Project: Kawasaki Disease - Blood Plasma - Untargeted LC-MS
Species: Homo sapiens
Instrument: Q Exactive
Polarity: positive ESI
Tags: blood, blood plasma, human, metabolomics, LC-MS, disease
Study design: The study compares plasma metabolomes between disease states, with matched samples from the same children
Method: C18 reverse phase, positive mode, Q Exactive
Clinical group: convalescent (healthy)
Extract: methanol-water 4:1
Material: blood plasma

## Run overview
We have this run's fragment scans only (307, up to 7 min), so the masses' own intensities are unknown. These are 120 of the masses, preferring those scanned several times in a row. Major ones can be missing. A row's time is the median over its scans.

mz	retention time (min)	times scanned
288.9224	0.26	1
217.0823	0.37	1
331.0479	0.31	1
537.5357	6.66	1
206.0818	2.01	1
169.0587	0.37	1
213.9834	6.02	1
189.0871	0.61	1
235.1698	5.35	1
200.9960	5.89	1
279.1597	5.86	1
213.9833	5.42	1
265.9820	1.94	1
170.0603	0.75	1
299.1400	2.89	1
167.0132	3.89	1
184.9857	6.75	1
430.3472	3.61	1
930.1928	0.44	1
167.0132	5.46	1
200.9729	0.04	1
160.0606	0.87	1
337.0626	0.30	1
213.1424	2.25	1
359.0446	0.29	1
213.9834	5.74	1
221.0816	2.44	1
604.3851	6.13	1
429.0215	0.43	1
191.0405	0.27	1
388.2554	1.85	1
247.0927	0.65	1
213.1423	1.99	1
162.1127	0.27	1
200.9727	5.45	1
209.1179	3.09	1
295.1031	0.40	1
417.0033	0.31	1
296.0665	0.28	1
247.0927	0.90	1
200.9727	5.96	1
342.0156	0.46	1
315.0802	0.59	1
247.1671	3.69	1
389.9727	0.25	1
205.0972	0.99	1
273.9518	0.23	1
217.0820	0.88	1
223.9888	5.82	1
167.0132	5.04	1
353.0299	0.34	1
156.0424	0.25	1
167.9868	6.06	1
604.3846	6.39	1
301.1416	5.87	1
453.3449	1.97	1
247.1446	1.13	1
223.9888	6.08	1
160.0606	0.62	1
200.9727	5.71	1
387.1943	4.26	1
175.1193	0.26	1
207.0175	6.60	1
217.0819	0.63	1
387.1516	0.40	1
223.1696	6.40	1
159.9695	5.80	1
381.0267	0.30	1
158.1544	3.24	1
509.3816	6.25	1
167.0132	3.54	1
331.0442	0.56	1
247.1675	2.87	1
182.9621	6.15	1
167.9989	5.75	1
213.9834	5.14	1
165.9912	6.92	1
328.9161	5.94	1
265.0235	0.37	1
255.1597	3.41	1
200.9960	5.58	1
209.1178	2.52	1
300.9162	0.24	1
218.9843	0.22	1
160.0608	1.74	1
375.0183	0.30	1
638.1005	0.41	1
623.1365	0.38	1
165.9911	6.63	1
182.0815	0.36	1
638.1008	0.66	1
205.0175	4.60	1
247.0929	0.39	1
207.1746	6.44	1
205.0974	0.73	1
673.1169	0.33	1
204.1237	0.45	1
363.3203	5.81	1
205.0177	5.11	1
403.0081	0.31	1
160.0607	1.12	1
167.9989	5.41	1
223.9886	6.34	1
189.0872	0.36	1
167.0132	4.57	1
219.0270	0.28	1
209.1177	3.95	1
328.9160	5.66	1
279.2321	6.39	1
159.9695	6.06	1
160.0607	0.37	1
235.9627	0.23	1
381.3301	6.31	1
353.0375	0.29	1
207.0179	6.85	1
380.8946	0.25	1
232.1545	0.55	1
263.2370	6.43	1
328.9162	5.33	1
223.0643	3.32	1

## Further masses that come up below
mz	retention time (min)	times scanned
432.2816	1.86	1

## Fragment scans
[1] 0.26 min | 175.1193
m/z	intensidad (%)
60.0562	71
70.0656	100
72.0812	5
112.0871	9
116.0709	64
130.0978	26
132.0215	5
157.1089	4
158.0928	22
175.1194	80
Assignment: Putatively Arginine (C6H14N4O2, [M+H]+): NC(CCCNC(=N)N)C(=O)O. Class: Organic acids and derivatives > Carboxylic acids and derivatives.
Assigned peaks:
m/z 70.0656 C4H8N+ (C2H7N3O2 lost)
m/z 72.0812 C4H10N+ (C2H5N3O2 lost)
m/z 112.0871 C5H10N3+ (CH5NO2 lost)
m/z 116.0709 C5H10NO2+ (CH5N3 lost)
m/z 130.0978 C5H12N3O+ (CH3NO lost)
m/z 157.1089 C6H13N4O+ (H2O lost)
m/z 158.0928 C6H12N3O2+ (NH3 lost)
m/z 175.1194 precursor

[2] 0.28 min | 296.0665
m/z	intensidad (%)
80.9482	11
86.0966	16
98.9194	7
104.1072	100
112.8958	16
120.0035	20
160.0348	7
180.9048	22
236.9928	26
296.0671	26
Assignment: Likely Glycero-3-phosphocholine, C[N+](C)(C)CCOP(=O)([O-])OCC(O)CO (C8H20NO6P, [M+K]+). Estimated probability 0.85. Likely class: Glycerophospholipids. A better scan would help confirm this.
Chance of each structure for C8H20NO6P [M+K]+:
Glycero-3-phosphocholine, C[N+](C)(C)CCOP(=O)([O-])OCC(O)CO 85%
other 15%
Assigned peaks:
m/z 86.0966 C5H12N+
m/z 104.1072 C5H14NO+ choline
m/z 236.9928 C5H11KO6P+ (C3H9N lost)
m/z 296.0671 precursor

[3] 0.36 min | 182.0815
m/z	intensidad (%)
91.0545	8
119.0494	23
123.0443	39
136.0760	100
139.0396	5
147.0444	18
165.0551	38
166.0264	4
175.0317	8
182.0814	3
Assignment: [M+H]+ of Tyrosine (C9H11NO3); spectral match. NC(Cc1ccc(O)cc1)C(=O)O. Class: Organic acids and derivatives > Carboxylic acids and derivatives.
Assigned peaks:
m/z 91.0545 C7H7+ (C2H5NO3 lost)
m/z 119.0494 C8H7O+ (CH5NO2 lost)
m/z 123.0443 C7H7O2+ (C2H5NO lost)
m/z 136.0760 C8H10NO+ (CH2O2 lost)
m/z 147.0444 C9H7O2+ (H2O + NH3 lost)
m/z 165.0551 C9H9O3+ (NH3 lost)
m/z 182.0814 precursor

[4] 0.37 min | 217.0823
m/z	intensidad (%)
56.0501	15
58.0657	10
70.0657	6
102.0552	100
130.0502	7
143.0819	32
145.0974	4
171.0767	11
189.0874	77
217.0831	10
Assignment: Likely formula C8H12N2O5 ([M+H]+, ion C8H13N2O5+). Estimated probability 0.80. Likely class: Carboxylic acids and derivatives.
Chance of each structure:
2-[4-(carboxymethyl)-3-oxopiperazin-1-yl]acetic acid, O=C(O)CN1CCN(CC(=O)O)C(=O)C1 as [M+H]+ 29%
Ethylenediaminetriacetic acid, O=C(O)CNCCN(CC(=O)O)CC(=O)O as [M+H-H2O]+ 18%
other 53%
Assigned peaks:
m/z 56.0501 C3H6N+ (C5H7NO5 lost)
m/z 58.0657 C3H8N+ (C5H5NO5 lost)
m/z 70.0657 C4H8N+ (C4H5NO5 lost)
m/z 102.0552 C4H8NO2+ (C4H5NO3 lost)
m/z 130.0502 C5H8NO3+ (C3H5NO2 lost)
m/z 143.0819 C6H11N2O2+ (C2H2O3 lost)
m/z 145.0974 C6H13N2O2+ (C2O3 lost)
m/z 171.0767 C7H11N2O3+ (CH2O2 lost)
m/z 189.0874 C7H13N2O4+ (CO lost)
m/z 217.0831 precursor

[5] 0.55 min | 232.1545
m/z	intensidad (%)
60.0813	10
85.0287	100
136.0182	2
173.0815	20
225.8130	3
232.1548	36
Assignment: [M+H]+ of CAR 4:0, C11H21NO4 (rule-based lipid annotation). Branching and the place of the chain on the backbone are not determined.
Assigned peaks:
m/z 60.0813 C3H10N+ (C8H12O4 lost)
m/z 85.0287 C4H5O2+ (C7H17NO2 lost)
m/z 173.0815 C8H13O4+ (C3H9N lost)
m/z 232.1548 precursor

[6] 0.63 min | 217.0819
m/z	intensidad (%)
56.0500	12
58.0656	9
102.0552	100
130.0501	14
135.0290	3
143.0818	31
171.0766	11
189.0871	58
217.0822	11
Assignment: Likely formula C8H12N2O5 ([M+H]+, ion C8H13N2O5+). Estimated probability 0.80. Likely class: Carboxylic acids and derivatives.
Chance of each structure:
2-[4-(carboxymethyl)-3-oxopiperazin-1-yl]acetic acid, O=C(O)CN1CCN(CC(=O)O)C(=O)C1 as [M+H]+ 29%
Ethylenediaminetriacetic acid, O=C(O)CNCCN(CC(=O)O)CC(=O)O as [M+H-H2O]+ 18%
other 53%
Assigned peaks:
m/z 56.0500 C3H6N+ (C5H7NO5 lost)
m/z 58.0656 C3H8N+ (C5H5NO5 lost)
m/z 102.0552 C4H8NO2+ (C4H5NO3 lost)
m/z 130.0501 C5H8NO3+ (C3H5NO2 lost)
m/z 143.0818 C6H11N2O2+ (C2H2O3 lost)
m/z 171.0766 C7H11N2O3+ (CH2O2 lost)
m/z 189.0871 C7H13N2O4+ (CO lost)
m/z 217.0822 precursor

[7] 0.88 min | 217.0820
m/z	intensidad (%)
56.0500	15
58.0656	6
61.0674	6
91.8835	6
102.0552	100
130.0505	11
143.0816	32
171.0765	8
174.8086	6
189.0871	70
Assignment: Likely formula C8H12N2O5 ([M+H]+, ion C8H13N2O5+). Estimated probability 0.79. Likely class: Carboxylic acids and derivatives.
Chance of each structure:
2-[4-(carboxymethyl)-3-oxopiperazin-1-yl]acetic acid, O=C(O)CN1CCN(CC(=O)O)C(=O)C1 as [M+H]+ 29%
Ethylenediaminetriacetic acid, O=C(O)CNCCN(CC(=O)O)CC(=O)O as [M+H-H2O]+ 18%
other 53%
Assigned peaks:
m/z 56.0500 C3H6N+ (C5H7NO5 lost)
m/z 58.0656 C3H8N+ (C5H5NO5 lost)
m/z 102.0552 C4H8NO2+ (C4H5NO3 lost)
m/z 130.0505 C5H8NO3+ (C3H5NO2 lost)
m/z 143.0816 C6H11N2O2+ (C2H2O3 lost)
m/z 171.0765 C7H11N2O3+ (CH2O2 lost)
m/z 189.0871 C7H13N2O4+ (CO lost)

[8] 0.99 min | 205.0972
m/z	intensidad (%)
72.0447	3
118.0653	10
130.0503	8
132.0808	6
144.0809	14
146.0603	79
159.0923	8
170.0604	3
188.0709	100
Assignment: [M+H]+ of Tryptophan (C11H12N2O2); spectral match. c1ccc2[nH]cc(CC(N)C(=O)O)c2c1 Could also be O=C(O)CNCc1c[nH]c2ccccc12. (Organoheterocyclic compounds > Indoles and derivatives).
Assigned peaks:
m/z 118.0653 C8H8N+ (C3H5NO2 lost)
m/z 132.0808 C9H10N+ (C2H3NO2 lost)
m/z 144.0809 C10H10N+ (CH3NO2 lost)
m/z 146.0603 C9H8NO+ (C2H5NO lost)
m/z 159.0923 C10H11N2+ (CH2O2 lost)
m/z 170.0604 C11H8NO+ (H2O + NH3 lost)
m/z 188.0709 C11H10NO2+ (NH3 lost)

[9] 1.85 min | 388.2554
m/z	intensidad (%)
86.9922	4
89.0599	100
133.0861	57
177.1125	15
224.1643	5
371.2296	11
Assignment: Octaethylene glycol, OCCOCCOCCOCCOCCOCCOCCOCCO; C16H34O9, [M+NH4]+. No standard was run. Estimated probability 0.90. Likely class: Organooxygen compounds.
Chance of each structure for C16H34O9 [M+NH4]+:
Octaethylene glycol, OCCOCCOCCOCCOCCOCCOCCOCCO 90%
other 10%
Assigned peaks:
m/z 89.0599 C4H9O2+
m/z 133.0861 C6H13O3+
m/z 177.1125 C8H17O4+
m/z 224.1643 C13H22NO2+
m/z 371.2296 C16H35O9+ (NH3 lost)

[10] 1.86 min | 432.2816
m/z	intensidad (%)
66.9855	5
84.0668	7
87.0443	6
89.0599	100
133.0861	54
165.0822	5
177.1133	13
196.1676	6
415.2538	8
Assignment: Likely Nonaethylene glycol, OCCOCCOCCOCCOCCOCCOCCOCCOCCO (C18H38O10, [M+NH4]+). Estimated probability 0.87. Likely class: Organooxygen compounds.
Chance of each structure for C18H38O10 [M+NH4]+:
Nonaethylene glycol, OCCOCCOCCOCCOCCOCCOCCOCCOCCO 87%
other 13%
Assigned peaks:
m/z 87.0443 C4H7O2+
m/z 89.0599 C4H9O2+
m/z 133.0861 C6H13O3+
m/z 177.1133 C8H17O4+
m/z 415.2538 C18H39O10+ (NH3 lost)

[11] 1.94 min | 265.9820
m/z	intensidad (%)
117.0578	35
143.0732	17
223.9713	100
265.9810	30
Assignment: Likely formula C11H8BrNO2 ([M+H]+, ion C11H9BrNO2+). Estimated probability 0.72.
Assigned peaks:
m/z 117.0578 C8H7N+•
m/z 143.0732 C10H9N+•
m/z 223.9713 C9H7BrNO+ (C2H2O lost)
m/z 265.9810 precursor

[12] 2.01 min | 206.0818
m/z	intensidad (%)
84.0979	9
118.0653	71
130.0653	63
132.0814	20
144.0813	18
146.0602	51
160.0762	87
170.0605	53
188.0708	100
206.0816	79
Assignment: Indolelactic acid, C11H11NO3, [M+H]+, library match (level 2). SMILES O=C(O)C(O)Cc1c[nH]c2ccccc12 Stereochemistry is not determined. Class: Indoles and derivatives.
Assigned peaks:
m/z 118.0653 C8H8N+ (C3H4O3 lost)
m/z 130.0653 C9H8N+ indolylmethyl (quinolinium)
m/z 132.0814 C9H10N+ (C2H2O3 lost)
m/z 144.0813 C10H10N+ (CH2O3 lost)
m/z 146.0602 C9H8NO+ (C2H4O2 lost)
m/z 160.0762 C10H10NO+ (CH2O2 lost)
m/z 170.0605 C11H8NO+ (2 H2O lost)
m/z 188.0708 C11H10NO2+ (H2O lost)
m/z 206.0816 precursor

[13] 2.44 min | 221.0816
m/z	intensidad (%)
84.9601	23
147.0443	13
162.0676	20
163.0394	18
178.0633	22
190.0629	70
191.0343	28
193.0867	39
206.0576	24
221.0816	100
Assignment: 3,4,5-Trimethoxycinnamic acid, C12H14O5, [M+H-H2O]+, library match (level 2). SMILES COc1cc(C=CC(=O)O)cc(OC)c1OC. Class: Phenylpropanoids and polyketides > Cinnamic acids and derivatives.
Assigned peaks:
m/z 147.0443 C9H7O2+ coumaroyl acylium
m/z 162.0676 C10H10O2+•
m/z 163.0394 C9H7O3+ caffeoyl acylium
m/z 178.0633 C10H10O3+•
m/z 190.0629 C11H10O3+•
m/z 191.0343 C10H7O4+ (C2H6 lost)
m/z 193.0867 C11H13O3+ (CO lost)
m/z 206.0576 C11H10O4+•
m/z 221.0816 precursor

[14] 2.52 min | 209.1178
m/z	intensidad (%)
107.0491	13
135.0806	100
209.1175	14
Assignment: Likely formula C12H16O3 ([M+H]+, ion C12H17O3+). Estimated probability 0.85.
Assigned peaks:
m/z 107.0491 C7H7O+ (C5H10O2 lost)
m/z 135.0806 C9H11O+ (C3H6O2 lost)
m/z 209.1175 precursor

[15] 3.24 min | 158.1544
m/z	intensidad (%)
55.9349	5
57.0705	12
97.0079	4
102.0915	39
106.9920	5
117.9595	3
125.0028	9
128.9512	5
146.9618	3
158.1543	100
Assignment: Likely formula C9H19NO ([M+H]+, ion C9H20NO+). Estimated probability 0.88.
Chance of each structure for C9H19NO [M+H]+:
3-methyl-N-(2-methylpropyl)butanamide, CC(C)CNC(=O)CC(C)C 6%
N-(2-methylpropyl)pentanamide, CCCCC(=O)NCC(C)C 6%
N,N-dibutylformamide, CCCCN(C=O)CCCC 5%
other 83%
Assigned peaks:
m/z 57.0705 C4H9+ (C5H11NO lost)
m/z 102.0915 C5H12NO+ (C4H8 lost)
m/z 158.1543 precursor

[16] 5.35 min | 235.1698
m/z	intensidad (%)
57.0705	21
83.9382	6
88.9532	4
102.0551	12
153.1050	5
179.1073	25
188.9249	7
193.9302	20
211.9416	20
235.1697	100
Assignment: Tentatively 3,5-Ditert-butyl-4-hydroxybenzaldehyde, CC(C)(C)c1cc(C=O)cc(C(C)(C)C)c1O or a related isomer (C15H22O2, [M+H]+).

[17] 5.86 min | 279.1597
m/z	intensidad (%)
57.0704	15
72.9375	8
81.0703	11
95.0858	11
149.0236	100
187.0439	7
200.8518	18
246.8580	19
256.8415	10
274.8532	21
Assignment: Likely formula C16H22O4 ([M+H]+, ion C16H23O4+). Estimated probability 0.95. Likely class: Benzene and substituted derivatives.
Assigned peaks:
m/z 57.0704 C4H9+
m/z 81.0703 C6H9+ (C10H14O4 lost)
m/z 95.0858 C7H11+ (C9H12O4 lost)
m/z 149.0236 C8H5O3+ (C8H18O lost)

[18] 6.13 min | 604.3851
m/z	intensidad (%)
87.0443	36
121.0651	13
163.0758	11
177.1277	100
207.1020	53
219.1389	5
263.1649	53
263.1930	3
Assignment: Likely Cc1cc(CCC(=O)OCCOCCOCCOC(=O)CCc2cc(C)c(O)c(C(C)(C)C)c2)cc(C(C)(C)C)c1O (C34H50O8, [M+NH4]+). Estimated probability 0.85. Likely class: Benzene and substituted derivatives.
Chance of each structure for C34H50O8 [M+NH4]+:
Cc1cc(CCC(=O)OCCOCCOCCOC(=O)CCc2cc(C)c(O)c(C(C)(C)C)c2)cc(C(C)(C)C)c1O 85%
other 15%
Assigned peaks:
m/z 87.0443 C4H7O2+
m/z 121.0651 C8H9O+
m/z 163.0758 C10H11O2+
m/z 177.1277 C12H17O+
m/z 207.1020 C12H15O3+
m/z 219.1389 C14H19O2+
m/z 263.1649 C16H23O3+

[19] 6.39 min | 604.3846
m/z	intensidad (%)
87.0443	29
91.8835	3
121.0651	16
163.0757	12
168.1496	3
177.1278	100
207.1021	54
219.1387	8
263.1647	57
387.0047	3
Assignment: Likely Cc1cc(CCC(=O)OCCOCCOCCOC(=O)CCc2cc(C)c(O)c(C(C)(C)C)c2)cc(C(C)(C)C)c1O (C34H50O8, [M+NH4]+). Estimated probability 0.84. Likely class: Benzene and substituted derivatives.
Chance of each structure for C34H50O8 [M+NH4]+:
Cc1cc(CCC(=O)OCCOCCOCCOC(=O)CCc2cc(C)c(O)c(C(C)(C)C)c2)cc(C(C)(C)C)c1O 84%
other 16%
Assigned peaks:
m/z 87.0443 C4H7O2+
m/z 121.0651 C8H9O+
m/z 163.0757 C10H11O2+
m/z 177.1278 C12H17O+
m/z 207.1021 C12H15O3+
m/z 219.1387 C14H19O2+
m/z 263.1647 C16H23O3+

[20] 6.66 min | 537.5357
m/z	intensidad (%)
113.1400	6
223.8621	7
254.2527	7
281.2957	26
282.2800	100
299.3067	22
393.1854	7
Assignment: Likely N-[2-(hexadecanoylamino)ethyl]hexadecanamide, CCCCCCCCCCCCCCCC(=O)NCCNC(=O)CCCCCCCCCCCCCCC or a close isomer (C34H68N2O2, [M+H]+). Estimated probability 0.72. Likely class: Fatty Acyls.
Assigned peaks:
m/z 281.2957 C18H37N2+
m/z 282.2800 C18H36NO+
m/z 299.3067 C18H39N2O+

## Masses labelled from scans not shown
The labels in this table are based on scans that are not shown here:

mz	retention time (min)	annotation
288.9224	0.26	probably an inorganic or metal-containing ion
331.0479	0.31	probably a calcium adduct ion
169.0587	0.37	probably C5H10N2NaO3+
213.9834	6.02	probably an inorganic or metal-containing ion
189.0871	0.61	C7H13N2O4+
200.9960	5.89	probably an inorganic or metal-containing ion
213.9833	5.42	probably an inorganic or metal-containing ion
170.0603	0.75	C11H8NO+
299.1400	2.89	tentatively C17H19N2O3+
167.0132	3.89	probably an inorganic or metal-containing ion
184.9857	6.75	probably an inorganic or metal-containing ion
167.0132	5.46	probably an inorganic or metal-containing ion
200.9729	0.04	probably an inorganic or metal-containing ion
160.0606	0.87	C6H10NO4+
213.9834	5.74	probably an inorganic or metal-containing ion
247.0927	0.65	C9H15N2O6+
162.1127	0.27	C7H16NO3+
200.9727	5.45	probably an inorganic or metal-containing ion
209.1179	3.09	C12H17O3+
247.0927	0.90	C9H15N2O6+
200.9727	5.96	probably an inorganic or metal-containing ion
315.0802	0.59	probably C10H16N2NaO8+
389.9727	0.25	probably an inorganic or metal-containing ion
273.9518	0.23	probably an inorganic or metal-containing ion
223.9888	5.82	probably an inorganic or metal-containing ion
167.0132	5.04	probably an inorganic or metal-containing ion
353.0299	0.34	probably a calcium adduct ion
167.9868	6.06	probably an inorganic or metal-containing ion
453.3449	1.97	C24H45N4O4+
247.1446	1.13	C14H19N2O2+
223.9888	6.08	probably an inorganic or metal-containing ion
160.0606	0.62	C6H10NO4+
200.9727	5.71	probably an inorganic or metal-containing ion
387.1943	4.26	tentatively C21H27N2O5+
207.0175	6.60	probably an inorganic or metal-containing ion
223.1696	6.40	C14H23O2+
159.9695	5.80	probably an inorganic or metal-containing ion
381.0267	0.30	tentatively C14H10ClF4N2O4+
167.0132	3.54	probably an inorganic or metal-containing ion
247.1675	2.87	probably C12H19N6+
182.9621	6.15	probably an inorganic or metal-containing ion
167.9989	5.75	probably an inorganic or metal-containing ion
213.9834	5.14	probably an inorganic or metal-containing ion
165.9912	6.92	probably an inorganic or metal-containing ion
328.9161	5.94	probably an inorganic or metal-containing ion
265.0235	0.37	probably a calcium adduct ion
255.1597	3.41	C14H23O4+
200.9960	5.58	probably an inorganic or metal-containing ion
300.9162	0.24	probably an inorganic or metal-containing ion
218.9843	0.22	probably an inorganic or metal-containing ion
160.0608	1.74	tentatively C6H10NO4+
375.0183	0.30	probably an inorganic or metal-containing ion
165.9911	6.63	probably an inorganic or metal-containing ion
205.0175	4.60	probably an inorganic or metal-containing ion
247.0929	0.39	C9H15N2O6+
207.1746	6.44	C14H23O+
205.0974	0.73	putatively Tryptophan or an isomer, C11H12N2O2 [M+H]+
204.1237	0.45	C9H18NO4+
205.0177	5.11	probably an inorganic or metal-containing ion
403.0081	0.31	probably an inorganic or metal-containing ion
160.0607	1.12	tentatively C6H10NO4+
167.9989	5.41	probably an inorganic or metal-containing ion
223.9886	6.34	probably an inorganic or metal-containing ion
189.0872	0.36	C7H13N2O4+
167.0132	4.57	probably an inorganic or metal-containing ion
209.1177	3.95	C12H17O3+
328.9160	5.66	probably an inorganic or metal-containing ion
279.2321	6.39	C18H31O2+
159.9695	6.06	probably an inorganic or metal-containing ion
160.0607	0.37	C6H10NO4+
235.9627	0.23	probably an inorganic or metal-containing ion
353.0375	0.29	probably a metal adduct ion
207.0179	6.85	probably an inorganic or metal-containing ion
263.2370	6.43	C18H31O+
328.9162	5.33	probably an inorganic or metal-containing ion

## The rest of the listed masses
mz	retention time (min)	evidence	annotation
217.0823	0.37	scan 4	probably C8H12N2O5 [M+H]+
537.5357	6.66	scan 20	likely N-[2-(hexadecanoylamino)ethyl]hexadecanamide or an isomer, C34H68N2O2 [M+H]+, usually a lab contaminant
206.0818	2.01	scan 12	putatively Indolelactic acid, C11H11NO3 [M+H]+
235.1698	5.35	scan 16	tentatively 3,5-Ditert-butyl-4-hydroxybenzaldehyde or an isomer, C15H22O2 [M+H]+, usually a lab contaminant
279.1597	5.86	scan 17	probably C16H22O4 [M+H]+
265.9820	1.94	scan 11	probably C11H8BrNO2 [M+H]+
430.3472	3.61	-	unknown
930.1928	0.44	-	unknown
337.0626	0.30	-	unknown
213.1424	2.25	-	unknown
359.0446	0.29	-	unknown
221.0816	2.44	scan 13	putatively 3,4,5-Trimethoxycinnamic acid, C12H14O5 [M+H-H2O]+
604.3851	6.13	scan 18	likely Cc1cc(CCC(=O)OCCOCCOCCOC(=O)CCc2cc(C)c(O)c(C(C)(C)C)c2)cc(C(C)(C)C)c1O, C34H50O8 [M+NH4]+, usually a lab contaminant
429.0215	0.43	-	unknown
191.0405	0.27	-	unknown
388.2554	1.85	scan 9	Octaethylene glycol, C16H34O9 [M+NH4]+, usually a lab contaminant
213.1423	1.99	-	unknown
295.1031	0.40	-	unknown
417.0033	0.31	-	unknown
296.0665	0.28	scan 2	likely Glycero-3-phosphocholine, C8H20NO6P [M+K]+
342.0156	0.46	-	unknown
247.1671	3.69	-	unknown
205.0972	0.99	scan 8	putatively Tryptophan or an isomer, C11H12N2O2 [M+H]+
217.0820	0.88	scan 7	probably C8H12N2O5 [M+H]+
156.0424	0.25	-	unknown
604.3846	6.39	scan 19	likely Cc1cc(CCC(=O)OCCOCCOCCOC(=O)CCc2cc(C)c(O)c(C(C)(C)C)c2)cc(C(C)(C)C)c1O, C34H50O8 [M+NH4]+, usually a lab contaminant
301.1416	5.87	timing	probably [M+Na]+ of the molecule that gives 279.1597 (C16H22O4)
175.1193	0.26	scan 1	putatively Arginine, C6H14N4O2 [M+H]+
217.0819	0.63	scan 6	probably C8H12N2O5 [M+H]+
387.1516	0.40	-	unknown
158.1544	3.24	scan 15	probably C9H19NO [M+H]+
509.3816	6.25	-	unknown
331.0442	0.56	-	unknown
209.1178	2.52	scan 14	probably C12H16O3 [M+H]+
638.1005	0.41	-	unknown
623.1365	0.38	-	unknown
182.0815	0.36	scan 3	putatively Tyrosine, C9H11NO3 [M+H]+
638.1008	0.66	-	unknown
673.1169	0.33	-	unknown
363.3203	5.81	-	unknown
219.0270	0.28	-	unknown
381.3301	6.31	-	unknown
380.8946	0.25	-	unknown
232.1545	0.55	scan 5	CAR 4:0, C11H21NO4 [M+H]+
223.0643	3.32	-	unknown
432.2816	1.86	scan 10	likely Nonaethylene glycol, C18H38O10 [M+NH4]+, usually a lab contaminant

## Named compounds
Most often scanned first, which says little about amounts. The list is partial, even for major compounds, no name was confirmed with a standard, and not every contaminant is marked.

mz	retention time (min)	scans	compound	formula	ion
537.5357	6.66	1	likely N-[2-(hexadecanoylamino)ethyl]hexadecanamide or an isomer, usually a lab contaminant	C34H68N2O2	[M+H]+
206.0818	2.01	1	putatively Indolelactic acid	C11H11NO3	[M+H]+
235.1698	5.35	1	tentatively 3,5-Ditert-butyl-4-hydroxybenzaldehyde or an isomer, usually a lab contaminant	C15H22O2	[M+H]+
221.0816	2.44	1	putatively 3,4,5-Trimethoxycinnamic acid	C12H14O5	[M+H-H2O]+
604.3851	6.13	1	likely Cc1cc(CCC(=O)OCCOCCOCCOC(=O)CCc2cc(C)c(O)c(C(C)(C)C)c2)cc(C(C)(C)C)c1O, usually a lab contaminant	C34H50O8	[M+NH4]+
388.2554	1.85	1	Octaethylene glycol, usually a lab contaminant	C16H34O9	[M+NH4]+
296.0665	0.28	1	likely Glycero-3-phosphocholine	C8H20NO6P	[M+K]+
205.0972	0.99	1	putatively Tryptophan or an isomer	C11H12N2O2	[M+H]+
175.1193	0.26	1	putatively Arginine	C6H14N4O2	[M+H]+
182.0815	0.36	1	putatively Tyrosine	C9H11NO3	[M+H]+
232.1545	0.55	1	CAR 4:0	C11H21NO4	[M+H]+
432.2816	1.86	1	likely Nonaethylene glycol, usually a lab contaminant	C18H38O10	[M+NH4]+